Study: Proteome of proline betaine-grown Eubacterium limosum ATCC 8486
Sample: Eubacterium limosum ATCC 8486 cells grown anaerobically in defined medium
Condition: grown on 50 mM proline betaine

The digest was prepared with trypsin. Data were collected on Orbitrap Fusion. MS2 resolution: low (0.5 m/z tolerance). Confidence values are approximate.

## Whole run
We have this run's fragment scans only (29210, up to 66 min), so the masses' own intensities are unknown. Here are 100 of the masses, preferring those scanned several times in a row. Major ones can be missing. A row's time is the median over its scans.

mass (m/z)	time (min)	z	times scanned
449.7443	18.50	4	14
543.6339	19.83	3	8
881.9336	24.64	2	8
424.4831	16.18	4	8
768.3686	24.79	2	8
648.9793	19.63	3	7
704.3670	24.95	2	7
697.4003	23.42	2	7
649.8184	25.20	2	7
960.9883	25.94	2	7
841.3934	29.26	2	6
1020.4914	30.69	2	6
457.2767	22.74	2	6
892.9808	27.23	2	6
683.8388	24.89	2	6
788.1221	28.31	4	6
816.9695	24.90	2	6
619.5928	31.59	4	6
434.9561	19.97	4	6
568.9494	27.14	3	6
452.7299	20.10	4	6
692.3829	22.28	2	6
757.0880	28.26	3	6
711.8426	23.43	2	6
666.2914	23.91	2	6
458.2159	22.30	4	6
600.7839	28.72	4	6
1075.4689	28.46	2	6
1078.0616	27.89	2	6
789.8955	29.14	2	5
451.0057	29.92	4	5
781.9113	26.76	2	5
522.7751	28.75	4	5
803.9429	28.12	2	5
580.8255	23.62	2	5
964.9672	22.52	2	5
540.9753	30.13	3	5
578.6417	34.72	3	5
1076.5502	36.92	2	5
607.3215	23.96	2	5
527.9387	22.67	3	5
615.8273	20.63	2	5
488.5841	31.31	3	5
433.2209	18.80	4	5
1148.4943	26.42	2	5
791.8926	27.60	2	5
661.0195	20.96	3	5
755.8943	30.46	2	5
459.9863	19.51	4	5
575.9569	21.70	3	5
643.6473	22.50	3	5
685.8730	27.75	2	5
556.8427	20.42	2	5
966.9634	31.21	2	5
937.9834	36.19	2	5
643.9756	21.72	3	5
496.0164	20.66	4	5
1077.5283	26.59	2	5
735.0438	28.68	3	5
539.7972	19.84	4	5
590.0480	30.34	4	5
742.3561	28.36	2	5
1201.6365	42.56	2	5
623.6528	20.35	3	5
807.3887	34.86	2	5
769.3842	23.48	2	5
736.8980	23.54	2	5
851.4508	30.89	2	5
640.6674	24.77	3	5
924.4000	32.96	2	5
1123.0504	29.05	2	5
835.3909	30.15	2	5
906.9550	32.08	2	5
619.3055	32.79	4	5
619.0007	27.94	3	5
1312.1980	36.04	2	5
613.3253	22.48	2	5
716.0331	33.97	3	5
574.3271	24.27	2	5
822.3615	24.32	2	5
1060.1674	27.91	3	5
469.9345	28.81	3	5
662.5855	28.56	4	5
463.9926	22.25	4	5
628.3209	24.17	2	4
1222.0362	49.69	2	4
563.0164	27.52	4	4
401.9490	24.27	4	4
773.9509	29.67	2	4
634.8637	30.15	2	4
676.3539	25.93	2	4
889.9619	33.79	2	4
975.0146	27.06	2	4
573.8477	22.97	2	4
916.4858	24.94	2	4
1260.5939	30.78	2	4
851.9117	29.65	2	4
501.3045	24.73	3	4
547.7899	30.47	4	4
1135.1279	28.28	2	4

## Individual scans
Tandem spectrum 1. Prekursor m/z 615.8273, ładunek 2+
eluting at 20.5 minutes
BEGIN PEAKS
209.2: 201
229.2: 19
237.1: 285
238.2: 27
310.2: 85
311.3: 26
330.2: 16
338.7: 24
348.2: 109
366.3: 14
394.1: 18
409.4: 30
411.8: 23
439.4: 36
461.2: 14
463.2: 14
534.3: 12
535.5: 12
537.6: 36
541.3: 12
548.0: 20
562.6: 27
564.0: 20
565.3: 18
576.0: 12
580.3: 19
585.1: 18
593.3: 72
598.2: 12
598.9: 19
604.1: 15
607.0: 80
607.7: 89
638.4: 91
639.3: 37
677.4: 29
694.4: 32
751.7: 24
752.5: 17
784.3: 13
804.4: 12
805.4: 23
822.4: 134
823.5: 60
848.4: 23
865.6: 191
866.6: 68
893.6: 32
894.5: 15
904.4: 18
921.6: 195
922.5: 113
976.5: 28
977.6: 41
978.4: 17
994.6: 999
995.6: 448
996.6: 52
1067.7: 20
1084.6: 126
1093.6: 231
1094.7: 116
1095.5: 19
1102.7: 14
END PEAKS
Proposed peptide: HVENITQVYK - 0.99
Peak identities: 310.2 [y2], 409.4 [y3], 638.4 [y5], 865.6 [y7], 994.6 [y8], 1093.6 [y9], 237.1 [b2], 593.3 [b5], 694.4 [b6], 822.4 [b7], 411.8 [b7++], 921.6 [b8], 1084.6 [b9], 848.4 [y7-NH3], 976.5 [y8-H2O], 977.6 [y8-NH3], 348.2 [b3-H2O], 677.4 [b6-NH3], 805.4 [b7-NH3], 209.2 [a2], 893.6 [a8], 607.0 [p-H2O++], 639.3 [y5 iso1], 823.5 [b7 iso1], 866.6 [y7 iso1], 922.5 [b8 iso1], 995.6 [y8 iso1], 1094.7 [y9 iso1]

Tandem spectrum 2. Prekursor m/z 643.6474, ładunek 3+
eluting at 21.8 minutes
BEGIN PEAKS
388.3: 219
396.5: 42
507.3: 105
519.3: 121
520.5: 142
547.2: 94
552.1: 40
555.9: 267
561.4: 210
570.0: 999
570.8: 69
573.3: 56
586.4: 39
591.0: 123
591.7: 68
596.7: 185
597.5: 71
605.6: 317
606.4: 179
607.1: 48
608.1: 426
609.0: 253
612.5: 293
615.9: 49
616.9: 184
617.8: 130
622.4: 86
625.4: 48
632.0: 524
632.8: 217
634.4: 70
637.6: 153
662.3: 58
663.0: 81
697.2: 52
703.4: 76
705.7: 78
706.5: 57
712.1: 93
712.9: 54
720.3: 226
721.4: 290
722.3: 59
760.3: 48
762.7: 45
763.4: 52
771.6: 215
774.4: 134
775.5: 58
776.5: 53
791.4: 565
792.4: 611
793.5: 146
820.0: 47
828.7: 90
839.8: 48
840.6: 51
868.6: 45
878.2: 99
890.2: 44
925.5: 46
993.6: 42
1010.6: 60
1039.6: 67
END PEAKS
Proposed peptide: YSQKPTYGNVANSMNVR - 0.99
Peak identities: 388.3 [y3], 519.3 [y4], 720.3 [y6], 791.4 [y7], 712.1 [y13++], 507.3 [b4], 925.5 [b8], 1039.6 [b9], 520.5 [b9++], 570.0 [b10++], 605.6 [b11++], 662.3 [b12++], 771.6 [b14++], 828.7 [b15++], 878.2 [b16++], 774.4 [y7-NH3], 586.4 [b5-H2O], 637.6 [p-H2O+++], 775.5 [y7-NH3 iso1]

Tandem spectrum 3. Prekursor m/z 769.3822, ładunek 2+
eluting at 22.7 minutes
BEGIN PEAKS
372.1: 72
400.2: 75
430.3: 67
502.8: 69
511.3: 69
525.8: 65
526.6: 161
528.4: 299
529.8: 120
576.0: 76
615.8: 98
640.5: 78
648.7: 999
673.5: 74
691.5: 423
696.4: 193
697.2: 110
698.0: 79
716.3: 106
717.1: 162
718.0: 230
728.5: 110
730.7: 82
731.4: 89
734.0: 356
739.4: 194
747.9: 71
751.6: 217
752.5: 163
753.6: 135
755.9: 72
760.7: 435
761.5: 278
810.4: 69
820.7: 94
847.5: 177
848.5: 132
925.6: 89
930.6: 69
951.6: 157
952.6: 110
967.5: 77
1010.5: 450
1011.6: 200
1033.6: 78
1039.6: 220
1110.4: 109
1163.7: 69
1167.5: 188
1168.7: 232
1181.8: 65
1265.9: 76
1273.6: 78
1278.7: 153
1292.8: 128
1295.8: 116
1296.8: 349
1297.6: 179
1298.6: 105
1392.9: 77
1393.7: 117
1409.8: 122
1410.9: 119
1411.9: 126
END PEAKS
Proposed peptide: KIESEMEYPGNIK - 0.99
Peak identities: 528.4 [y5], 691.5 [y6], 820.7 [y7], 951.6 [y8], 1167.5 [y10], 1296.8 [y11], 648.7 [y11++], 1409.8 [y12], 847.5 [b7], 1010.5 [b8], 1278.7 [b11], 511.3 [y5-NH3], 673.5 [y6-H2O], 430.3 [a4], 696.4 [b12++ or y12-H2O++], 760.7 [p-H2O++], 952.6 [y8 iso1], 1011.6 [b8 iso1], 1297.6 [y11 iso1], 1410.9 [y12 iso1]

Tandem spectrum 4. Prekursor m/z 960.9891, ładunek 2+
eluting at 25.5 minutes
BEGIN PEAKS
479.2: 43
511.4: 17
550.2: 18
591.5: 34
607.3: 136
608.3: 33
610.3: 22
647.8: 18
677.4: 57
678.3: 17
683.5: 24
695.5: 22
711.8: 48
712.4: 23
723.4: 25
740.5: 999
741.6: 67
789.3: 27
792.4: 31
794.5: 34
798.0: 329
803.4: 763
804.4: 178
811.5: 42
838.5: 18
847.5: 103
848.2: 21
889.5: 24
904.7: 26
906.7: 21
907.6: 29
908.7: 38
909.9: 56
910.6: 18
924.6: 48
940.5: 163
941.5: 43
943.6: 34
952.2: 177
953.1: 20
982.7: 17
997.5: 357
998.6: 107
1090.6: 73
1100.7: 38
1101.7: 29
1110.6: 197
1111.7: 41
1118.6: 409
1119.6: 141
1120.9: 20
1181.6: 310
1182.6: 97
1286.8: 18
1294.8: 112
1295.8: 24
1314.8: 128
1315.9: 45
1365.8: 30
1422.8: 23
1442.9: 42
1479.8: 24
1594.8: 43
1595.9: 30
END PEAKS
Proposed peptide: LNVN[+0.9840]GGAIALGHPVGASGC[+57.0215]R - 0.98
Peak identities: 479.2 [y4], 607.3 [y6], 803.4 [y8], 940.5 [y9], 997.5 [y10], 1110.6 [y11], 1181.6 [y12], 591.5 [y12++], 1294.8 [y13], 1365.8 [y14], 683.5 [y14++], 1422.8 [y15], 1479.8 [y16], 1594.8 [y17], 798.0 [y17++], 847.5 [y18++], 904.7 [y19++], 811.5 [b9], 924.6 [b10], 1118.6 [b12], 1314.8 [b14], 1442.9 [b16], 610.3 [b7-NH3], 723.4 [b8-NH3], 794.5 [b9-NH3], 906.7 [b10-H2O], 907.6 [b10-NH3], 1100.7 [b12-H2O], 712.4 [a8], 1090.6 [a12], 740.5 [b8 or y16++], 952.2 [p-H2O++], 608.3 [y6 iso1], 804.4 [y8 iso1], 941.5 [y9 iso1], 998.6 [y10 iso1], 1111.7 [y11 iso1], 1119.6 [b12 iso1], 1182.6 [y12 iso1], 1295.8 [y13 iso1], 1315.9 [b14 iso1], 1595.9 [y17 iso1]

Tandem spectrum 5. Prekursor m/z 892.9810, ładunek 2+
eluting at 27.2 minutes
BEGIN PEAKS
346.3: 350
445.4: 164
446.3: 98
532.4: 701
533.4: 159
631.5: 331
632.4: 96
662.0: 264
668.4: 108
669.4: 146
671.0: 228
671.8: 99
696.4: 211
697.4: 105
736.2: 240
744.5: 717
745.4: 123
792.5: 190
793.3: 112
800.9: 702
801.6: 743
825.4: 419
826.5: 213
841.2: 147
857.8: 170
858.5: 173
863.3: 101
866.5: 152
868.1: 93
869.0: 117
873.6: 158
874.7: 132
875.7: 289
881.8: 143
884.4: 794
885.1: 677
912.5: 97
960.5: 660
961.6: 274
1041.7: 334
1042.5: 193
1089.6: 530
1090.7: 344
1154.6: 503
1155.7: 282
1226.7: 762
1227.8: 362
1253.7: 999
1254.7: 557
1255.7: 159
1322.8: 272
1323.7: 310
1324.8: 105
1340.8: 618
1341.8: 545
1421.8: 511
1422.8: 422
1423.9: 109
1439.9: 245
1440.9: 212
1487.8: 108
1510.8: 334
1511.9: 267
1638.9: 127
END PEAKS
Proposed peptide: AILFNHESEIVSVAQK - 0.99
Peak identities: 346.3 [y3], 532.4 [y5], 631.5 [y6], 744.5 [y7], 873.6 [y8], 960.5 [y9], 1089.6 [y10], 1226.7 [y11], 1340.8 [y12], 1487.8 [y13], 800.9 [y14++], 857.8 [y15++], 696.4 [b6], 825.4 [b7], 912.5 [b8], 1041.7 [b9], 1154.6 [b10], 1253.7 [b11], 1439.9 [b13], 1510.8 [b14], 1638.9 [b15], 1421.8 [b13-H2O], 668.4 [a6], 445.4 [y4 or b4], 662.0 [y12-H2O++ or b12-H2O++], 671.0 [y12++ or b12++], 1322.8 [b12-H2O or y12-H2O], 1323.7 [b12-NH3 or y12-NH3], 884.4 [p-H2O++], 533.4 [y5 iso1], 632.4 [y6 iso1], 697.4 [b6 iso1], 745.4 [y7 iso1], 826.5 [b7 iso1], 961.6 [y9 iso1], 1042.5 [b9 iso1], 1090.7 [y10 iso1], 1155.7 [b10 iso1], 1227.8 [y11 iso1], 1254.7 [b11 iso1], 1341.8 [y12 iso1], 1422.8 [b13-H2O iso1], 1440.9 [b13 iso1], 1511.9 [b14 iso1]

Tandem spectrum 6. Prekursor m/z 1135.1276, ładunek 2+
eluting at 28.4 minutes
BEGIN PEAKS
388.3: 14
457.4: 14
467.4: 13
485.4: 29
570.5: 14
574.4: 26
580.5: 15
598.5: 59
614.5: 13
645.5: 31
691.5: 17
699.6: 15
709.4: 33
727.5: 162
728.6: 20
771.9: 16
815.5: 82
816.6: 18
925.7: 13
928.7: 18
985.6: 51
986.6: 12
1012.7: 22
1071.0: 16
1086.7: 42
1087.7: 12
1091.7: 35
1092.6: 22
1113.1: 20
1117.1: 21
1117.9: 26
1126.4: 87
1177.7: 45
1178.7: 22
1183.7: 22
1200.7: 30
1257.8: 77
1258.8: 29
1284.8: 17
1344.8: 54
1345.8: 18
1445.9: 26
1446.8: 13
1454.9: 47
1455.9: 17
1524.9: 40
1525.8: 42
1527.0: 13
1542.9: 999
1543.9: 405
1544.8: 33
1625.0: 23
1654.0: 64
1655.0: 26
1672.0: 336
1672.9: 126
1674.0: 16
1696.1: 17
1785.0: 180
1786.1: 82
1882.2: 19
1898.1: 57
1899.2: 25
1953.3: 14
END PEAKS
Proposed peptide: KGSVIIEPTSGNTGIGLASVAAAR - 0.99
Peak identities: 388.3 [y4], 574.4 [y6], 645.5 [y7], 815.5 [y9], 928.7 [y10], 985.6 [y11], 1086.7 [y12], 1200.7 [y13], 1257.8 [y14], 1344.8 [y15], 1445.9 [y16], 1542.9 [y17], 1672.0 [y18], 1785.0 [y19], 1898.1 [y20], 485.4 [b5], 598.5 [b6], 727.5 [b7], 1012.7 [b10], 1284.8 [b13], 1454.9 [b15], 1625.0 [b17], 1696.1 [b18], 1882.2 [b20], 1524.9 [y17-H2O], 1525.8 [y17-NH3], 1654.0 [y18-H2O], 467.4 [b5-H2O], 580.5 [b6-H2O], 709.4 [b7-H2O], 1126.4 [p-H2O++], 728.6 [b7 iso1], 816.6 [y9 iso1], 986.6 [y11 iso1], 1087.7 [y12 iso1], 1258.8 [y14 iso1], 1345.8 [y15 iso1], 1446.8 [y16 iso1], 1455.9 [b15 iso1], 1527.0 [y17-NH3 iso1], 1543.9 [y17 iso1], 1672.9 [y18 iso1], 1786.1 [y19 iso1], 1899.2 [y20 iso1]

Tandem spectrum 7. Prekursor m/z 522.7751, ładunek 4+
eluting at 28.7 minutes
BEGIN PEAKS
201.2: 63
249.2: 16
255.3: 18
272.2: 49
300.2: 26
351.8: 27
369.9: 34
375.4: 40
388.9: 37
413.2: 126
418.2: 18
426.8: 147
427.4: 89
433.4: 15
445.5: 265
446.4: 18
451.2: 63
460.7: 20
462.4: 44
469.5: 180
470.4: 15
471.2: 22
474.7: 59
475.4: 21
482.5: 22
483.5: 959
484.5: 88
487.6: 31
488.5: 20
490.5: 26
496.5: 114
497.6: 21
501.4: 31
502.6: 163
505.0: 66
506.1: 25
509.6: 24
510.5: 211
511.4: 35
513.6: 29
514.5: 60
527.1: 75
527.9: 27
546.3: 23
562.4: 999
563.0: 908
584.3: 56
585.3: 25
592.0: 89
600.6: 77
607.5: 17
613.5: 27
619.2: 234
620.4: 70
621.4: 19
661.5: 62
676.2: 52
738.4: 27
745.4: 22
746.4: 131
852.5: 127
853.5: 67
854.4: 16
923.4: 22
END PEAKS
Proposed peptide: IHFGEPGNIAYLRPNFSR - 0.99
Peak identities: 562.4 [y9++], 619.2 [y10++], 413.2 [y10+++], 502.6 [y13+++], 584.3 [b5], 738.4 [b7], 852.5 [b8], 426.8 [b8++], 483.5 [b9++], 445.5 [y7++ or y11-NH3+++], 585.3 [b5 iso1], 853.5 [b8 iso1]

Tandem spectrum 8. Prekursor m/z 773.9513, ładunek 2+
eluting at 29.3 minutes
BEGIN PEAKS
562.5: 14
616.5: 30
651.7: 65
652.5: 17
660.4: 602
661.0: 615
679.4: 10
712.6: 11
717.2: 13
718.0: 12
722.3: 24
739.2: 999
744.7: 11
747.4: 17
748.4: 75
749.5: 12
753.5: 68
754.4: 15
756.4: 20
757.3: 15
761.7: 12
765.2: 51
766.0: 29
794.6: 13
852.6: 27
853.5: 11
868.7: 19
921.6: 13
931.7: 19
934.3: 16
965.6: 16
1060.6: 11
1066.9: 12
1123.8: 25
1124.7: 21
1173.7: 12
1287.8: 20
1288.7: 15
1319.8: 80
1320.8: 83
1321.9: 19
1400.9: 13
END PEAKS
Proposed peptide: NIPVGTLVHNIELK - 0.99
Peak identities: 616.5 [y5], 753.5 [y6], 852.6 [y7], 1123.8 [y10], 1319.8 [y12], 660.4 [y12++], 1287.8 [b12], 1400.9 [b13], 651.7 [y12-H2O++], 765.2 [p-H2O++], 754.4 [y6 iso1], 853.5 [y7 iso1], 1124.7 [y10 iso1], 1288.7 [b12 iso1], 1320.8 [y12 iso1]

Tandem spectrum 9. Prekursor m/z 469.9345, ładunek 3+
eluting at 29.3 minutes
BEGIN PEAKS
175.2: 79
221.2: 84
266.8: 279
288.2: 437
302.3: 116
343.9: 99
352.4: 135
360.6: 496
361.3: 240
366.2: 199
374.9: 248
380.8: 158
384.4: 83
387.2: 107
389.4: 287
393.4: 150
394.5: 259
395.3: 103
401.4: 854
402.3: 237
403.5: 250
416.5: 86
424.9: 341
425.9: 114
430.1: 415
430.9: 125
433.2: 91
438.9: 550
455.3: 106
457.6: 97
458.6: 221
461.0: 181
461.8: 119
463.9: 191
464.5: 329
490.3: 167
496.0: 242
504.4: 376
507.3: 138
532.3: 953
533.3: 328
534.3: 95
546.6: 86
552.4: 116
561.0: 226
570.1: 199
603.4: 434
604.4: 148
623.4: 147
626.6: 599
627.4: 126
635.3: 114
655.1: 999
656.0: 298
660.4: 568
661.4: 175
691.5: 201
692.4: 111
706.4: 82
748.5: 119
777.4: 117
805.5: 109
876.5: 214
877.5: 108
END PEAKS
Proposed peptide: VGLGHGNLGAMLLR - 0.99
Peak identities: 175.2 [y1], 288.2 [y2], 401.4 [y3], 532.3 [y4], 603.4 [y5], 302.3 [y5++], 660.4 [y6], 387.2 [y7++], 570.1 [y11++], 626.6 [y12++], 655.1 [y13++], 635.3 [b7], 374.9 [b8++], 805.5 [b9], 403.5 [b9++], 876.5 [b10], 438.9 [b10++], 504.4 [b11++], 561.0 [b12++], 402.3 [y3 iso1], 533.3 [y4 iso1], 604.4 [y5 iso1], 661.4 [y6 iso1], 877.5 [b10 iso1]

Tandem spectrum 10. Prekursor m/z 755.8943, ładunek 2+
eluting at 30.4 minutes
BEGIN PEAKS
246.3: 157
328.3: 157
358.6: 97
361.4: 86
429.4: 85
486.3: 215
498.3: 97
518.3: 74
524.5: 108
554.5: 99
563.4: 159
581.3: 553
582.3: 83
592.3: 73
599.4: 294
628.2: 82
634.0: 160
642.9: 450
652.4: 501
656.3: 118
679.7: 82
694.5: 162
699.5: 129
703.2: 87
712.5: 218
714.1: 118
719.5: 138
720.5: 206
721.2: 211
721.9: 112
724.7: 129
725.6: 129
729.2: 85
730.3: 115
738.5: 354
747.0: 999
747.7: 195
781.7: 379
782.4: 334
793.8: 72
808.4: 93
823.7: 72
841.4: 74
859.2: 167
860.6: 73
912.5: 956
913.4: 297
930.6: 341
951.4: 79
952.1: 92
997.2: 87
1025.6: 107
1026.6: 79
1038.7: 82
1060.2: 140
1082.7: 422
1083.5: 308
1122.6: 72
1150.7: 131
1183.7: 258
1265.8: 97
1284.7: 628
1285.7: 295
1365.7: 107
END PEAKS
Proposed peptide: LLTTGLMEAGYDVK - 0.99
Peak identities: 246.3 [y2], 361.4 [y3], 524.5 [y4], 581.3 [y5], 652.4 [y6], 781.7 [y7], 912.5 [y8], 1025.6 [y9], 1082.7 [y10], 1183.7 [y11], 592.3 [y11++], 1284.7 [y12], 642.9 [y12++], 699.5 [y13++], 328.3 [b3], 429.4 [b4], 486.3 [b5], 599.4 [b6], 930.6 [b9], 1150.7 [b11], 1265.8 [b12], 563.4 [y5-H2O], 712.5 [b7-H2O], 841.4 [b8-H2O], 1122.6 [a11], 747.0 [p-H2O++], 582.3 [y5 iso1], 913.4 [y8 iso1], 1026.6 [y9 iso1], 1285.7 [y12 iso1]

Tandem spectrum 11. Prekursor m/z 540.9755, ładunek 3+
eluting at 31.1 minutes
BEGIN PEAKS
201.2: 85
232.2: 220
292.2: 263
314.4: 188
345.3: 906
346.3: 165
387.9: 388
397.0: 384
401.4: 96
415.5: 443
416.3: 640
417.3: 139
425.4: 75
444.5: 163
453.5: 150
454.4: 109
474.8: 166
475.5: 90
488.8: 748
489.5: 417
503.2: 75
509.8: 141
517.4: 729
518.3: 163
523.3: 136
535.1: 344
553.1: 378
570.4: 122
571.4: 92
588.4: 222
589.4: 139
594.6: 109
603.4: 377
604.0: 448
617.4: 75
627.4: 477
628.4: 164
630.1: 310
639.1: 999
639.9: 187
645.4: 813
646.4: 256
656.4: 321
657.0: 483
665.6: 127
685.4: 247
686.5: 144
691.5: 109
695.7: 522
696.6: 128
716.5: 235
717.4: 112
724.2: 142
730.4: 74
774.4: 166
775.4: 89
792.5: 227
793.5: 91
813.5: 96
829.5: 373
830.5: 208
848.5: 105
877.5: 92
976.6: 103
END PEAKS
Proposed peptide: YKPEVVLFGATAIGR - 0.99
Peak identities: 232.2 [y2], 345.3 [y3], 416.3 [y4], 588.4 [y6], 645.4 [y7], 792.5 [y8], 397.0 [y8++], 453.5 [y9++], 503.2 [y10++], 665.6 [y13++], 292.2 [b2], 617.4 [b5], 716.5 [b6], 829.5 [b7], 415.5 [b7++], 976.6 [b8], 488.8 [b8++], 553.1 [b10++], 603.4 [b11++], 639.1 [b12++], 695.7 [b13++], 724.2 [b14++], 570.4 [y6-H2O], 314.4 [y7-H2O++], 594.6 [b11-H2O++], 630.1 [b12-H2O++], 517.4 [y5 or b9++], 535.1 [p-H2O+++], 417.3 [y4 iso1], 646.4 [y7 iso1], 717.4 [b6 iso1], 793.5 [y8 iso1], 830.5 [b7 iso1]

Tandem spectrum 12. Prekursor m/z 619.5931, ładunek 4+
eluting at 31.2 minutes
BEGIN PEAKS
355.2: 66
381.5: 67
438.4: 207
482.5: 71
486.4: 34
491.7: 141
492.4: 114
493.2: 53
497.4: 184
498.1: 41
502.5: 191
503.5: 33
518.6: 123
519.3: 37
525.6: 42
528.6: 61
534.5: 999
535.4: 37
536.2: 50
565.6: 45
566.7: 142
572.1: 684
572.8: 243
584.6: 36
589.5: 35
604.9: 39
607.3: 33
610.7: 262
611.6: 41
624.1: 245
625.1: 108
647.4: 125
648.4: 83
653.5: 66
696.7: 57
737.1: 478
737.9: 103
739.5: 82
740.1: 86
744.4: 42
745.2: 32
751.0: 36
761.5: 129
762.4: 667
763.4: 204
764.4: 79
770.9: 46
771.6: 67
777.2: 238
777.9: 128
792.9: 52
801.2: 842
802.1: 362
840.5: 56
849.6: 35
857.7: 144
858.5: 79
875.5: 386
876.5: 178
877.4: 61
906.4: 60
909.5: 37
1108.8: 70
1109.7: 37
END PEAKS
Proposed peptide: NIHAVLIFKPLPEQLDEEEIK - 0.99
Peak identities: 647.4 [y5], 762.4 [y6], 875.5 [y7], 438.4 [y7++], 502.5 [y8++], 761.5 [b7], 624.1 [b11++], 737.1 [b13++], 491.7 [b13+++], 801.2 [b14++], 534.5 [b14+++], 857.7 [b15++], 572.1 [b15+++], 1108.8 [b19++], 739.5 [b19+++], 777.2 [b20+++], 763.4 [y6 iso1], 876.5 [y7 iso1]

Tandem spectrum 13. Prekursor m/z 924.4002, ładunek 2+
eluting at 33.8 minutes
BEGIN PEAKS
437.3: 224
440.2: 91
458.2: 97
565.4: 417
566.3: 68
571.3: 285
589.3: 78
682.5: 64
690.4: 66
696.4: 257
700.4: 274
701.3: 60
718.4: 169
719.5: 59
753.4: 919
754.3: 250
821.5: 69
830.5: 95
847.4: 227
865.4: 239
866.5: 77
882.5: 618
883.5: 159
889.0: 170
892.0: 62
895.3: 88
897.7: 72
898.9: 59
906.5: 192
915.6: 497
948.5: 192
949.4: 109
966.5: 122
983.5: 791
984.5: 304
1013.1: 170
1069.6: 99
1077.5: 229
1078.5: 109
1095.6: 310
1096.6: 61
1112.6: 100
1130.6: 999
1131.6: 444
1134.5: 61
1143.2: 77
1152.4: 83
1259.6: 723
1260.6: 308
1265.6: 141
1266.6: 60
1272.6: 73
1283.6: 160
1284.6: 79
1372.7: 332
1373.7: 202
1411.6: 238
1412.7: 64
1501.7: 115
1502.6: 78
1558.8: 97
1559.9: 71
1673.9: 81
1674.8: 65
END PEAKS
Proposed peptide: GMGTELEFTEGMQFDR - 0.99
Peak identities: 437.3 [y3], 565.4 [y4], 696.4 [y5], 753.4 [y6], 882.5 [y7], 983.5 [y8], 1130.6 [y9], 1259.6 [y10], 1372.7 [y11], 1501.7 [y12], 830.5 [y14++], 589.3 [b6], 718.4 [b7], 865.4 [b8], 966.5 [b9], 1095.6 [b10], 1283.6 [b12], 1411.6 [b13], 1558.8 [b14], 1673.9 [b15], 1112.6 [y9-H2O], 821.5 [y14-H2O++], 458.2 [b5-H2O], 571.3 [b6-H2O], 700.4 [b7-H2O], 847.4 [b8-H2O], 948.5 [b9-H2O], 1077.5 [b10-H2O], 1134.5 [b11-H2O], 1265.6 [b12-H2O], 690.4 [a7], 915.6 [p-H2O++], 566.3 [y4 iso1], 719.5 [b7 iso1], 754.3 [y6 iso1], 866.5 [b8 iso1], 883.5 [y7 iso1], 949.4 [b9-H2O iso1], 984.5 [y8 iso1], 1078.5 [b10-H2O iso1], 1096.6 [b10 iso1], 1131.6 [y9 iso1], 1260.6 [y10 iso1], 1284.6 [b12 iso1], 1373.7 [y11 iso1], 1412.7 [b13 iso1], 1502.6 [y12 iso1], 1559.9 [b14 iso1], 1674.8 [b15 iso1]

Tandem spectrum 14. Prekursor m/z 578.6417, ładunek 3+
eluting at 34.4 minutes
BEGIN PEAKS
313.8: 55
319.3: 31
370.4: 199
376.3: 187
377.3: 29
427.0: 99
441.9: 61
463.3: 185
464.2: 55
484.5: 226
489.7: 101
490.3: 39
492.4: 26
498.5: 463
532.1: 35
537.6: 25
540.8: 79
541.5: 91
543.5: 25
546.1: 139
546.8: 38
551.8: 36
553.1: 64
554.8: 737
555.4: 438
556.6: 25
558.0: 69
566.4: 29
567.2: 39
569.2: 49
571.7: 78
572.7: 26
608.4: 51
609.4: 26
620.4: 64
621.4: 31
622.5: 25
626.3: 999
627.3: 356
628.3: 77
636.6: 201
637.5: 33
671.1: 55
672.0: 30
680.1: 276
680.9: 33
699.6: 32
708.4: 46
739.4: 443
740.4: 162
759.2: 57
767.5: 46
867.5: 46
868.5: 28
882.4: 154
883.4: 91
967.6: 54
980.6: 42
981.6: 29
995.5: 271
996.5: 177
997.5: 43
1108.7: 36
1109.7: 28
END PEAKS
Proposed peptide: KTYNLFDIIYSGTAK - 0.99
Peak identities: 319.3 [y3], 376.3 [y4], 463.3 [y5], 626.3 [y6], 739.4 [y7], 370.4 [y7++], 427.0 [y8++], 967.6 [y9], 484.5 [y9++], 620.4 [b5], 767.5 [b6], 882.4 [b7], 441.9 [b7++], 995.5 [b8], 498.5 [b8++], 1108.7 [b9], 554.8 [b9++], 636.6 [b10++], 680.1 [b11++], 708.4 [b12++], 608.4 [y6-H2O], 490.3 [b4-NH3], 546.1 [b9-H2O++], 377.3 [y4 iso1], 464.2 [y5 iso1], 621.4 [b5 iso1], 627.3 [y6 iso1], 740.4 [y7 iso1], 883.4 [b7 iso1], 996.5 [b8 iso1], 1109.7 [b9 iso1]

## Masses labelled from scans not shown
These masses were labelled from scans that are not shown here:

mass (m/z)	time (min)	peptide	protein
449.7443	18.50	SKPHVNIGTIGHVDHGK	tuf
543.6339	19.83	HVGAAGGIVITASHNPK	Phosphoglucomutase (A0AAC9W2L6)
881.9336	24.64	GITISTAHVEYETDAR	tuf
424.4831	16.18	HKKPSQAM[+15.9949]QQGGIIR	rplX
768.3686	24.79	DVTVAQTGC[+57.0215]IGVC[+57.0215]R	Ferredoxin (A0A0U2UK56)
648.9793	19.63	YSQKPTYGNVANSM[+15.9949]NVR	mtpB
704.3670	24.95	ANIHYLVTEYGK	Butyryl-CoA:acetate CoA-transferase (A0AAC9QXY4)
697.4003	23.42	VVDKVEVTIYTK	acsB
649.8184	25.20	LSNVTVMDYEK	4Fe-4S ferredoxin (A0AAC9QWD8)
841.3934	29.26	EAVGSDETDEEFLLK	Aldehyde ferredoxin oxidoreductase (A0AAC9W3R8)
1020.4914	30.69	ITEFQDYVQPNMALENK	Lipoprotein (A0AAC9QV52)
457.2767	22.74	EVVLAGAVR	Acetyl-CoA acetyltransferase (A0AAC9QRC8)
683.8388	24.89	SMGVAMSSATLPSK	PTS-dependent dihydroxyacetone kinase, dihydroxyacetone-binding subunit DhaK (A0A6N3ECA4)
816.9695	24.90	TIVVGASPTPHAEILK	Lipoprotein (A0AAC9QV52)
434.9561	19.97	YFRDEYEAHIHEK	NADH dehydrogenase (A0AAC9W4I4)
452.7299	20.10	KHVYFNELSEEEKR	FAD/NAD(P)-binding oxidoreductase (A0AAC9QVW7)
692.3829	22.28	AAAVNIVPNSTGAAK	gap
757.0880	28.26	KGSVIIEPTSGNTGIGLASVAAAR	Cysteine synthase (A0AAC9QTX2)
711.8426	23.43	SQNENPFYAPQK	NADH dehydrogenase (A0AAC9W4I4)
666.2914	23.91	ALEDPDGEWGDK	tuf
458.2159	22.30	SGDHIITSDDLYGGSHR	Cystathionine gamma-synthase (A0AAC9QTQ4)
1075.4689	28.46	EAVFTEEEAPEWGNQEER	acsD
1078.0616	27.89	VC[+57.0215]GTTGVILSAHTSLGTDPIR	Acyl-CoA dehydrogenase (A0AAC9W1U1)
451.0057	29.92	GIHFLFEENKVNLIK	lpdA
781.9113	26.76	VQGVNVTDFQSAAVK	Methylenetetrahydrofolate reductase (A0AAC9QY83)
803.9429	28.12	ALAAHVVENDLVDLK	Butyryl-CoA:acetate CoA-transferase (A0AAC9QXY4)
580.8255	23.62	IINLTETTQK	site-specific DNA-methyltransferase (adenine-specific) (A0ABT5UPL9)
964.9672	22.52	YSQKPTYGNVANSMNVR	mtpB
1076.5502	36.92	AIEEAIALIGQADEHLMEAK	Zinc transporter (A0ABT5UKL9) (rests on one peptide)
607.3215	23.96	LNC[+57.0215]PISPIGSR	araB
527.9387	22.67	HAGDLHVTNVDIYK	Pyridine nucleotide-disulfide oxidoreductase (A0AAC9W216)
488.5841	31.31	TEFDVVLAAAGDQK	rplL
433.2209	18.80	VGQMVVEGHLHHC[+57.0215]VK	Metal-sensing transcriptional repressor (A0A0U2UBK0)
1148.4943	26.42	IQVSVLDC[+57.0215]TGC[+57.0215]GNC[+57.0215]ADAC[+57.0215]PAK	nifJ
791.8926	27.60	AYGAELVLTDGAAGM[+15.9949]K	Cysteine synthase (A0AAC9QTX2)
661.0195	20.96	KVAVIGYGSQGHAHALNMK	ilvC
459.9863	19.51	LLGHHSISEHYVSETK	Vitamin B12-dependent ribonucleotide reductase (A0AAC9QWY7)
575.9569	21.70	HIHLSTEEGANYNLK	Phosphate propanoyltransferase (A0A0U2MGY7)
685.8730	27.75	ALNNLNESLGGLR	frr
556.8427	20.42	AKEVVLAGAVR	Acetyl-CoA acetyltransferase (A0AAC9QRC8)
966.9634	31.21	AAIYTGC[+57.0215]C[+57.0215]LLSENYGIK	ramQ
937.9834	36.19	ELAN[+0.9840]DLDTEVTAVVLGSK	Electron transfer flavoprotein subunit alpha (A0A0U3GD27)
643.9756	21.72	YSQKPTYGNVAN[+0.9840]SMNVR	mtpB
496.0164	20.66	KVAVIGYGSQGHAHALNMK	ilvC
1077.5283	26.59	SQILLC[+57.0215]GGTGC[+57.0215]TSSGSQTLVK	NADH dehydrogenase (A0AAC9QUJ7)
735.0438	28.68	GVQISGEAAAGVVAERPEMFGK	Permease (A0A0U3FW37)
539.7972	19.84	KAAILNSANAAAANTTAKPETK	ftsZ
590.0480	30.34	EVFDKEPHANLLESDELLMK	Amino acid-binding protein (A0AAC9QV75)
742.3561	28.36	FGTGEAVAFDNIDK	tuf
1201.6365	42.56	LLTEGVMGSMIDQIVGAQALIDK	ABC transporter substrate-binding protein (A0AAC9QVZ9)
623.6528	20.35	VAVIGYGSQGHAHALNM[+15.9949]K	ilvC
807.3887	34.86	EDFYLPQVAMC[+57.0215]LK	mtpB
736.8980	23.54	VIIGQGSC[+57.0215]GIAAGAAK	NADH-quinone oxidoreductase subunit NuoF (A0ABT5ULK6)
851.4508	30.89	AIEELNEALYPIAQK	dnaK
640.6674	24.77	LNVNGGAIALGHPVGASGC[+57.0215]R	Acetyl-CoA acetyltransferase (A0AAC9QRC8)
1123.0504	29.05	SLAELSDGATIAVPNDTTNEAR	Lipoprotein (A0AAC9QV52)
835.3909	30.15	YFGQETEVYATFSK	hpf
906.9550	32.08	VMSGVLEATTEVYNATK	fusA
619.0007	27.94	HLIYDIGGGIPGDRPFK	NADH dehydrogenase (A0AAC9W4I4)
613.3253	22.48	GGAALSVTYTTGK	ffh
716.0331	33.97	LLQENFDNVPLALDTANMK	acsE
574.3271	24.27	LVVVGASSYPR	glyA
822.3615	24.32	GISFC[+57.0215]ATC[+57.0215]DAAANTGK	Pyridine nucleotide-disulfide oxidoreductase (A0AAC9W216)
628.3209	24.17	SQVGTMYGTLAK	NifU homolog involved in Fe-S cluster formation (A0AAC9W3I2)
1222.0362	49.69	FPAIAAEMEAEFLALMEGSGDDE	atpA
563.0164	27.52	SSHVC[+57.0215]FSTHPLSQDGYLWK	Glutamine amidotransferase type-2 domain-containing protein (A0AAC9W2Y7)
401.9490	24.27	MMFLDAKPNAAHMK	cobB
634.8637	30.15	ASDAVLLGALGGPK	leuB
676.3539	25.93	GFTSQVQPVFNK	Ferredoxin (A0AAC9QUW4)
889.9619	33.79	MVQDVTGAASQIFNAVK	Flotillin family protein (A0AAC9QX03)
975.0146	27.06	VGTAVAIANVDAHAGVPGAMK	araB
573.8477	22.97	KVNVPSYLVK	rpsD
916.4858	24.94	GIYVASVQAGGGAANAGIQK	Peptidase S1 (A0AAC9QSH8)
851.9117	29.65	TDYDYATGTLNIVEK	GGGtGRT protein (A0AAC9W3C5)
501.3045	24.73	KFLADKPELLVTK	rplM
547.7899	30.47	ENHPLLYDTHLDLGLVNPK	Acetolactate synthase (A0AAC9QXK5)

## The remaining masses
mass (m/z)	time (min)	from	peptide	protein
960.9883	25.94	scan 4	LNVN[+0.9840]GGAIALGHPVGASGC[+57.0215]R	Acetyl-CoA acetyltransferase (A0AAC9QRC8)
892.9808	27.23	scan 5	AILFNHESEIVSVAQK	glpK
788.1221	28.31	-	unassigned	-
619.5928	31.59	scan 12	NIHAVLIFKPLPEQLDEEEIK	folD
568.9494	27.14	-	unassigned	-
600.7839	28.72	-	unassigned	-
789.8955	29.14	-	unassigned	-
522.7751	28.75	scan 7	IHFGEPGNIAYLRPNFSR	4Fe-4S ferredoxin (A0AAC9QXS8)
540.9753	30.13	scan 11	YKPEVVLFGATAIGR	Electron transfer flavoprotein subunit alpha (A0A0U3GD27)
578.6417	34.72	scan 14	KTYNLFDIIYSGTAK	acsB
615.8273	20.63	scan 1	HVENITQVYK	fhs
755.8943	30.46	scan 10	LLTTGLMEAGYDVK	Indolepyruvate oxidoreductase subunit beta (A0AAC9W4G2)
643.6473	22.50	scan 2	YSQKPTYGNVANSMNVR	mtpB
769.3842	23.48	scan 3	KIESEMEYPGNIK	rny
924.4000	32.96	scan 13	GMGTELEFTEGMQFDR	groEL
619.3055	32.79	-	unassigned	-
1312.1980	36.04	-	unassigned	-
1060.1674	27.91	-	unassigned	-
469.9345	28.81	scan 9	VGLGHGNLGAMLLR	GGGtGRT protein (A0AAC9W3C5)
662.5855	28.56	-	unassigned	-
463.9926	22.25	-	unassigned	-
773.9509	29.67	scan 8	NIPVGTLVHNIELK	rplB
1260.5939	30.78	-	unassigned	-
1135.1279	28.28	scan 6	KGSVIIEPTSGNTGIGLASVAAAR	Cysteine synthase (A0AAC9QTX2)

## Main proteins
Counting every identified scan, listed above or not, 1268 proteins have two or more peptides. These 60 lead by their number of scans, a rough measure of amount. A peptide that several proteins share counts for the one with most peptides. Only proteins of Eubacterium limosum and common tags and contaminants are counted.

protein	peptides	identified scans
Cysteine synthase (B2M23_08270, A0AAC9QTX2)	40	845
Proline betaine:corrinoid methyltransferase (mtpB, P0DX09)	34	592
Acetyl-CoA decarbonylase/synthase complex subunit gamma (acsC, A0AAC9W2C6)	35	423
CO-methylating acetyl-CoA synthase (acsB, A0AAC9W319)	40	414
Acyl-CoA dehydrogenase (B2M23_01180, A0AAC9W1U1)	25	404
Acetyl-CoA acetyltransferase (B2M23_01195, A0AAC9QRC8)	26	346
Electron transfer flavoprotein small subunit (B2M23_01175, A0AAC9W1U6)	16	345
Carbon monoxide dehydrogenase (acsE, A0A0U3EME7)	25	336
Acetyl-CoA decarbonylase/synthase complex subunit delta (acsD, A0AAC9QTQ6)	20	329
Elongation factor Tu (tuf, A0AAC9QSY0)	26	311
Formate--tetrahydrofolate ligase (fhs, A0AAC9QSG9)	31	308
Carbon monoxide dehydrogenase (cooS, A0AAC9W304)	32	293
short-chain-enoyl-CoA hydratase (B2M23_01190, A0AAC9QRI4)	24	279
3-hydroxybutyryl-CoA dehydrogenase (B2M23_01185, A0AAC9QR95)	12	255
Lipoprotein (B2M23_12520, A0AAC9QV52)	19	239
Pyruvate:ferredoxin oxidoreductase (nifJ, A0AAC9W427)	52	205
Glycerol kinase (glpK, A0AAC9W3D5)	22	202
Chaperonin GroEL (groEL, A0AAC9W3R0)	32	190
Butyryl-CoA:acetate CoA-transferase (B2M23_20590, A0AAC9QXY4)	27	176
Electron transfer flavoprotein subunit alpha (B2M23_01170, A0A0U3GD27)	20	174
Cystathionine gamma-synthase (B2M23_08265, A0AAC9QTQ4)	14	149
Quaternary-amine-specific corrinoid protein (mtqC, P0DX07)	7	148
Methylcorrinoid:tetrahydrofolate methyltransferase (mtqA, P0DX08)	14	130
Glyceraldehyde-3-phosphate dehydrogenase (gap, A0AAC9QQJ1)	16	115
cysteine-S-conjugate beta-lyase (B2M23_08260, A0AAC9W309)	23	111
Aldehyde ferredoxin oxidoreductase (B2M23_16025, A0AAC9W3R8)	35	110
Pyruvate, phosphate dikinase (B2M23_15665, A0AAC9QWD3)	43	103
5,10-methylenetetrahydrofolate reductase (B2M23_04860, A0AAC9QST4)	18	91
Large ribosomal subunit protein bL12 (rplL, A0A0U3G159)	8	91
Dihydrolipoyl dehydrogenase (lpdA, A0AAC9QSL9)	22	86
HU family DNA-binding protein (B2M23_07500, A0AAC9W269)	7	86
Elongation factor G (fusA, A0AAC9QUZ2)	31	77
Ferredoxin (B2M23_11935, A0AAC9QUW4)	29	77
Phosphoglycerate kinase (pgk, A0AAC9QQX7)	23	75
O-acetylhomoserine aminocarboxypropyltransferase (B2M23_03855, A0AAC9QSA2)	17	68
DNA-directed RNA polymerase subunit beta' (rpoC, A0ABT5US91)	40	65
Cysteine synthase (B2M23_03850, A0AAC9QSC8)	14	65
Methylenetetrahydrofolate reductase (B2M23_04865, A0AAC9QY83)	13	63
DNA-directed RNA polymerase subunit beta (rpoB, A0AAC9W5P9)	42	61
V-type ATP synthase beta chain (atpB, A0AAC9QWZ0)	24	60
GGGtGRT protein (B2M23_11425, A0AAC9W3C5)	17	58
NAD(P)-binding protein (PTZ04_05920, A0ABT5UP82)	39	57
NADH dehydrogenase (B2M23_11930, A0AAC9QUJ7)	22	57
Vitamin B12 dependent methionine synthase, activation domain (B2M23_10420, A0AAC9QUI6)	14	56
Bifunctional protein FolD (folD, A0AAC9QSF5)	16	55
Formate dehydrogenase subunit alpha (B2M23_12645, A0AAC9QV84)	31	54
Chaperone protein DnaK (dnaK, A0AAC9QTZ0)	20	54
Elongation factor G (fusA, A0AAC9QT44)	23	52
ABC transporter substrate-binding protein (B2M23_13675, A0AAC9QVZ9)	20	52
NifU homolog involved in Fe-S cluster formation (B2M23_11430, A0AAC9W3I2)	10	52
Solute-binding protein family 5 domain-containing protein (B2M23_01770, A0AAC9W509)	26	50
Protein translocase subunit SecA (secA, A0AAC9QTH6)	26	50
V-type ATP synthase alpha chain (atpA, A0AAC9W591)	26	50
PTS-dependent dihydroxyacetone kinase, dihydroxyacetone-binding subunit DhaK (dhaK_4, A0A6N3ECA4)	16	50
NADH dehydrogenase (B2M23_16040, A0AAC9W4I4)	25	48
Pyruvate kinase (B2M23_14070, A0AAC9QVP6)	24	47
Iron ABC transporter substrate-binding protein (PTZ04_09190, A0ABT5UNB2)	23	47
ABC transporter substrate-binding protein (B2M23_08740, A0AAC9W369)	17	47
phosphoenolpyruvate--glycerone phosphotransferase (dhaK, A0AAC9W3S7)	13	47
Cell division protein FtsZ (ftsZ, A0AAC9QXG7)	12	47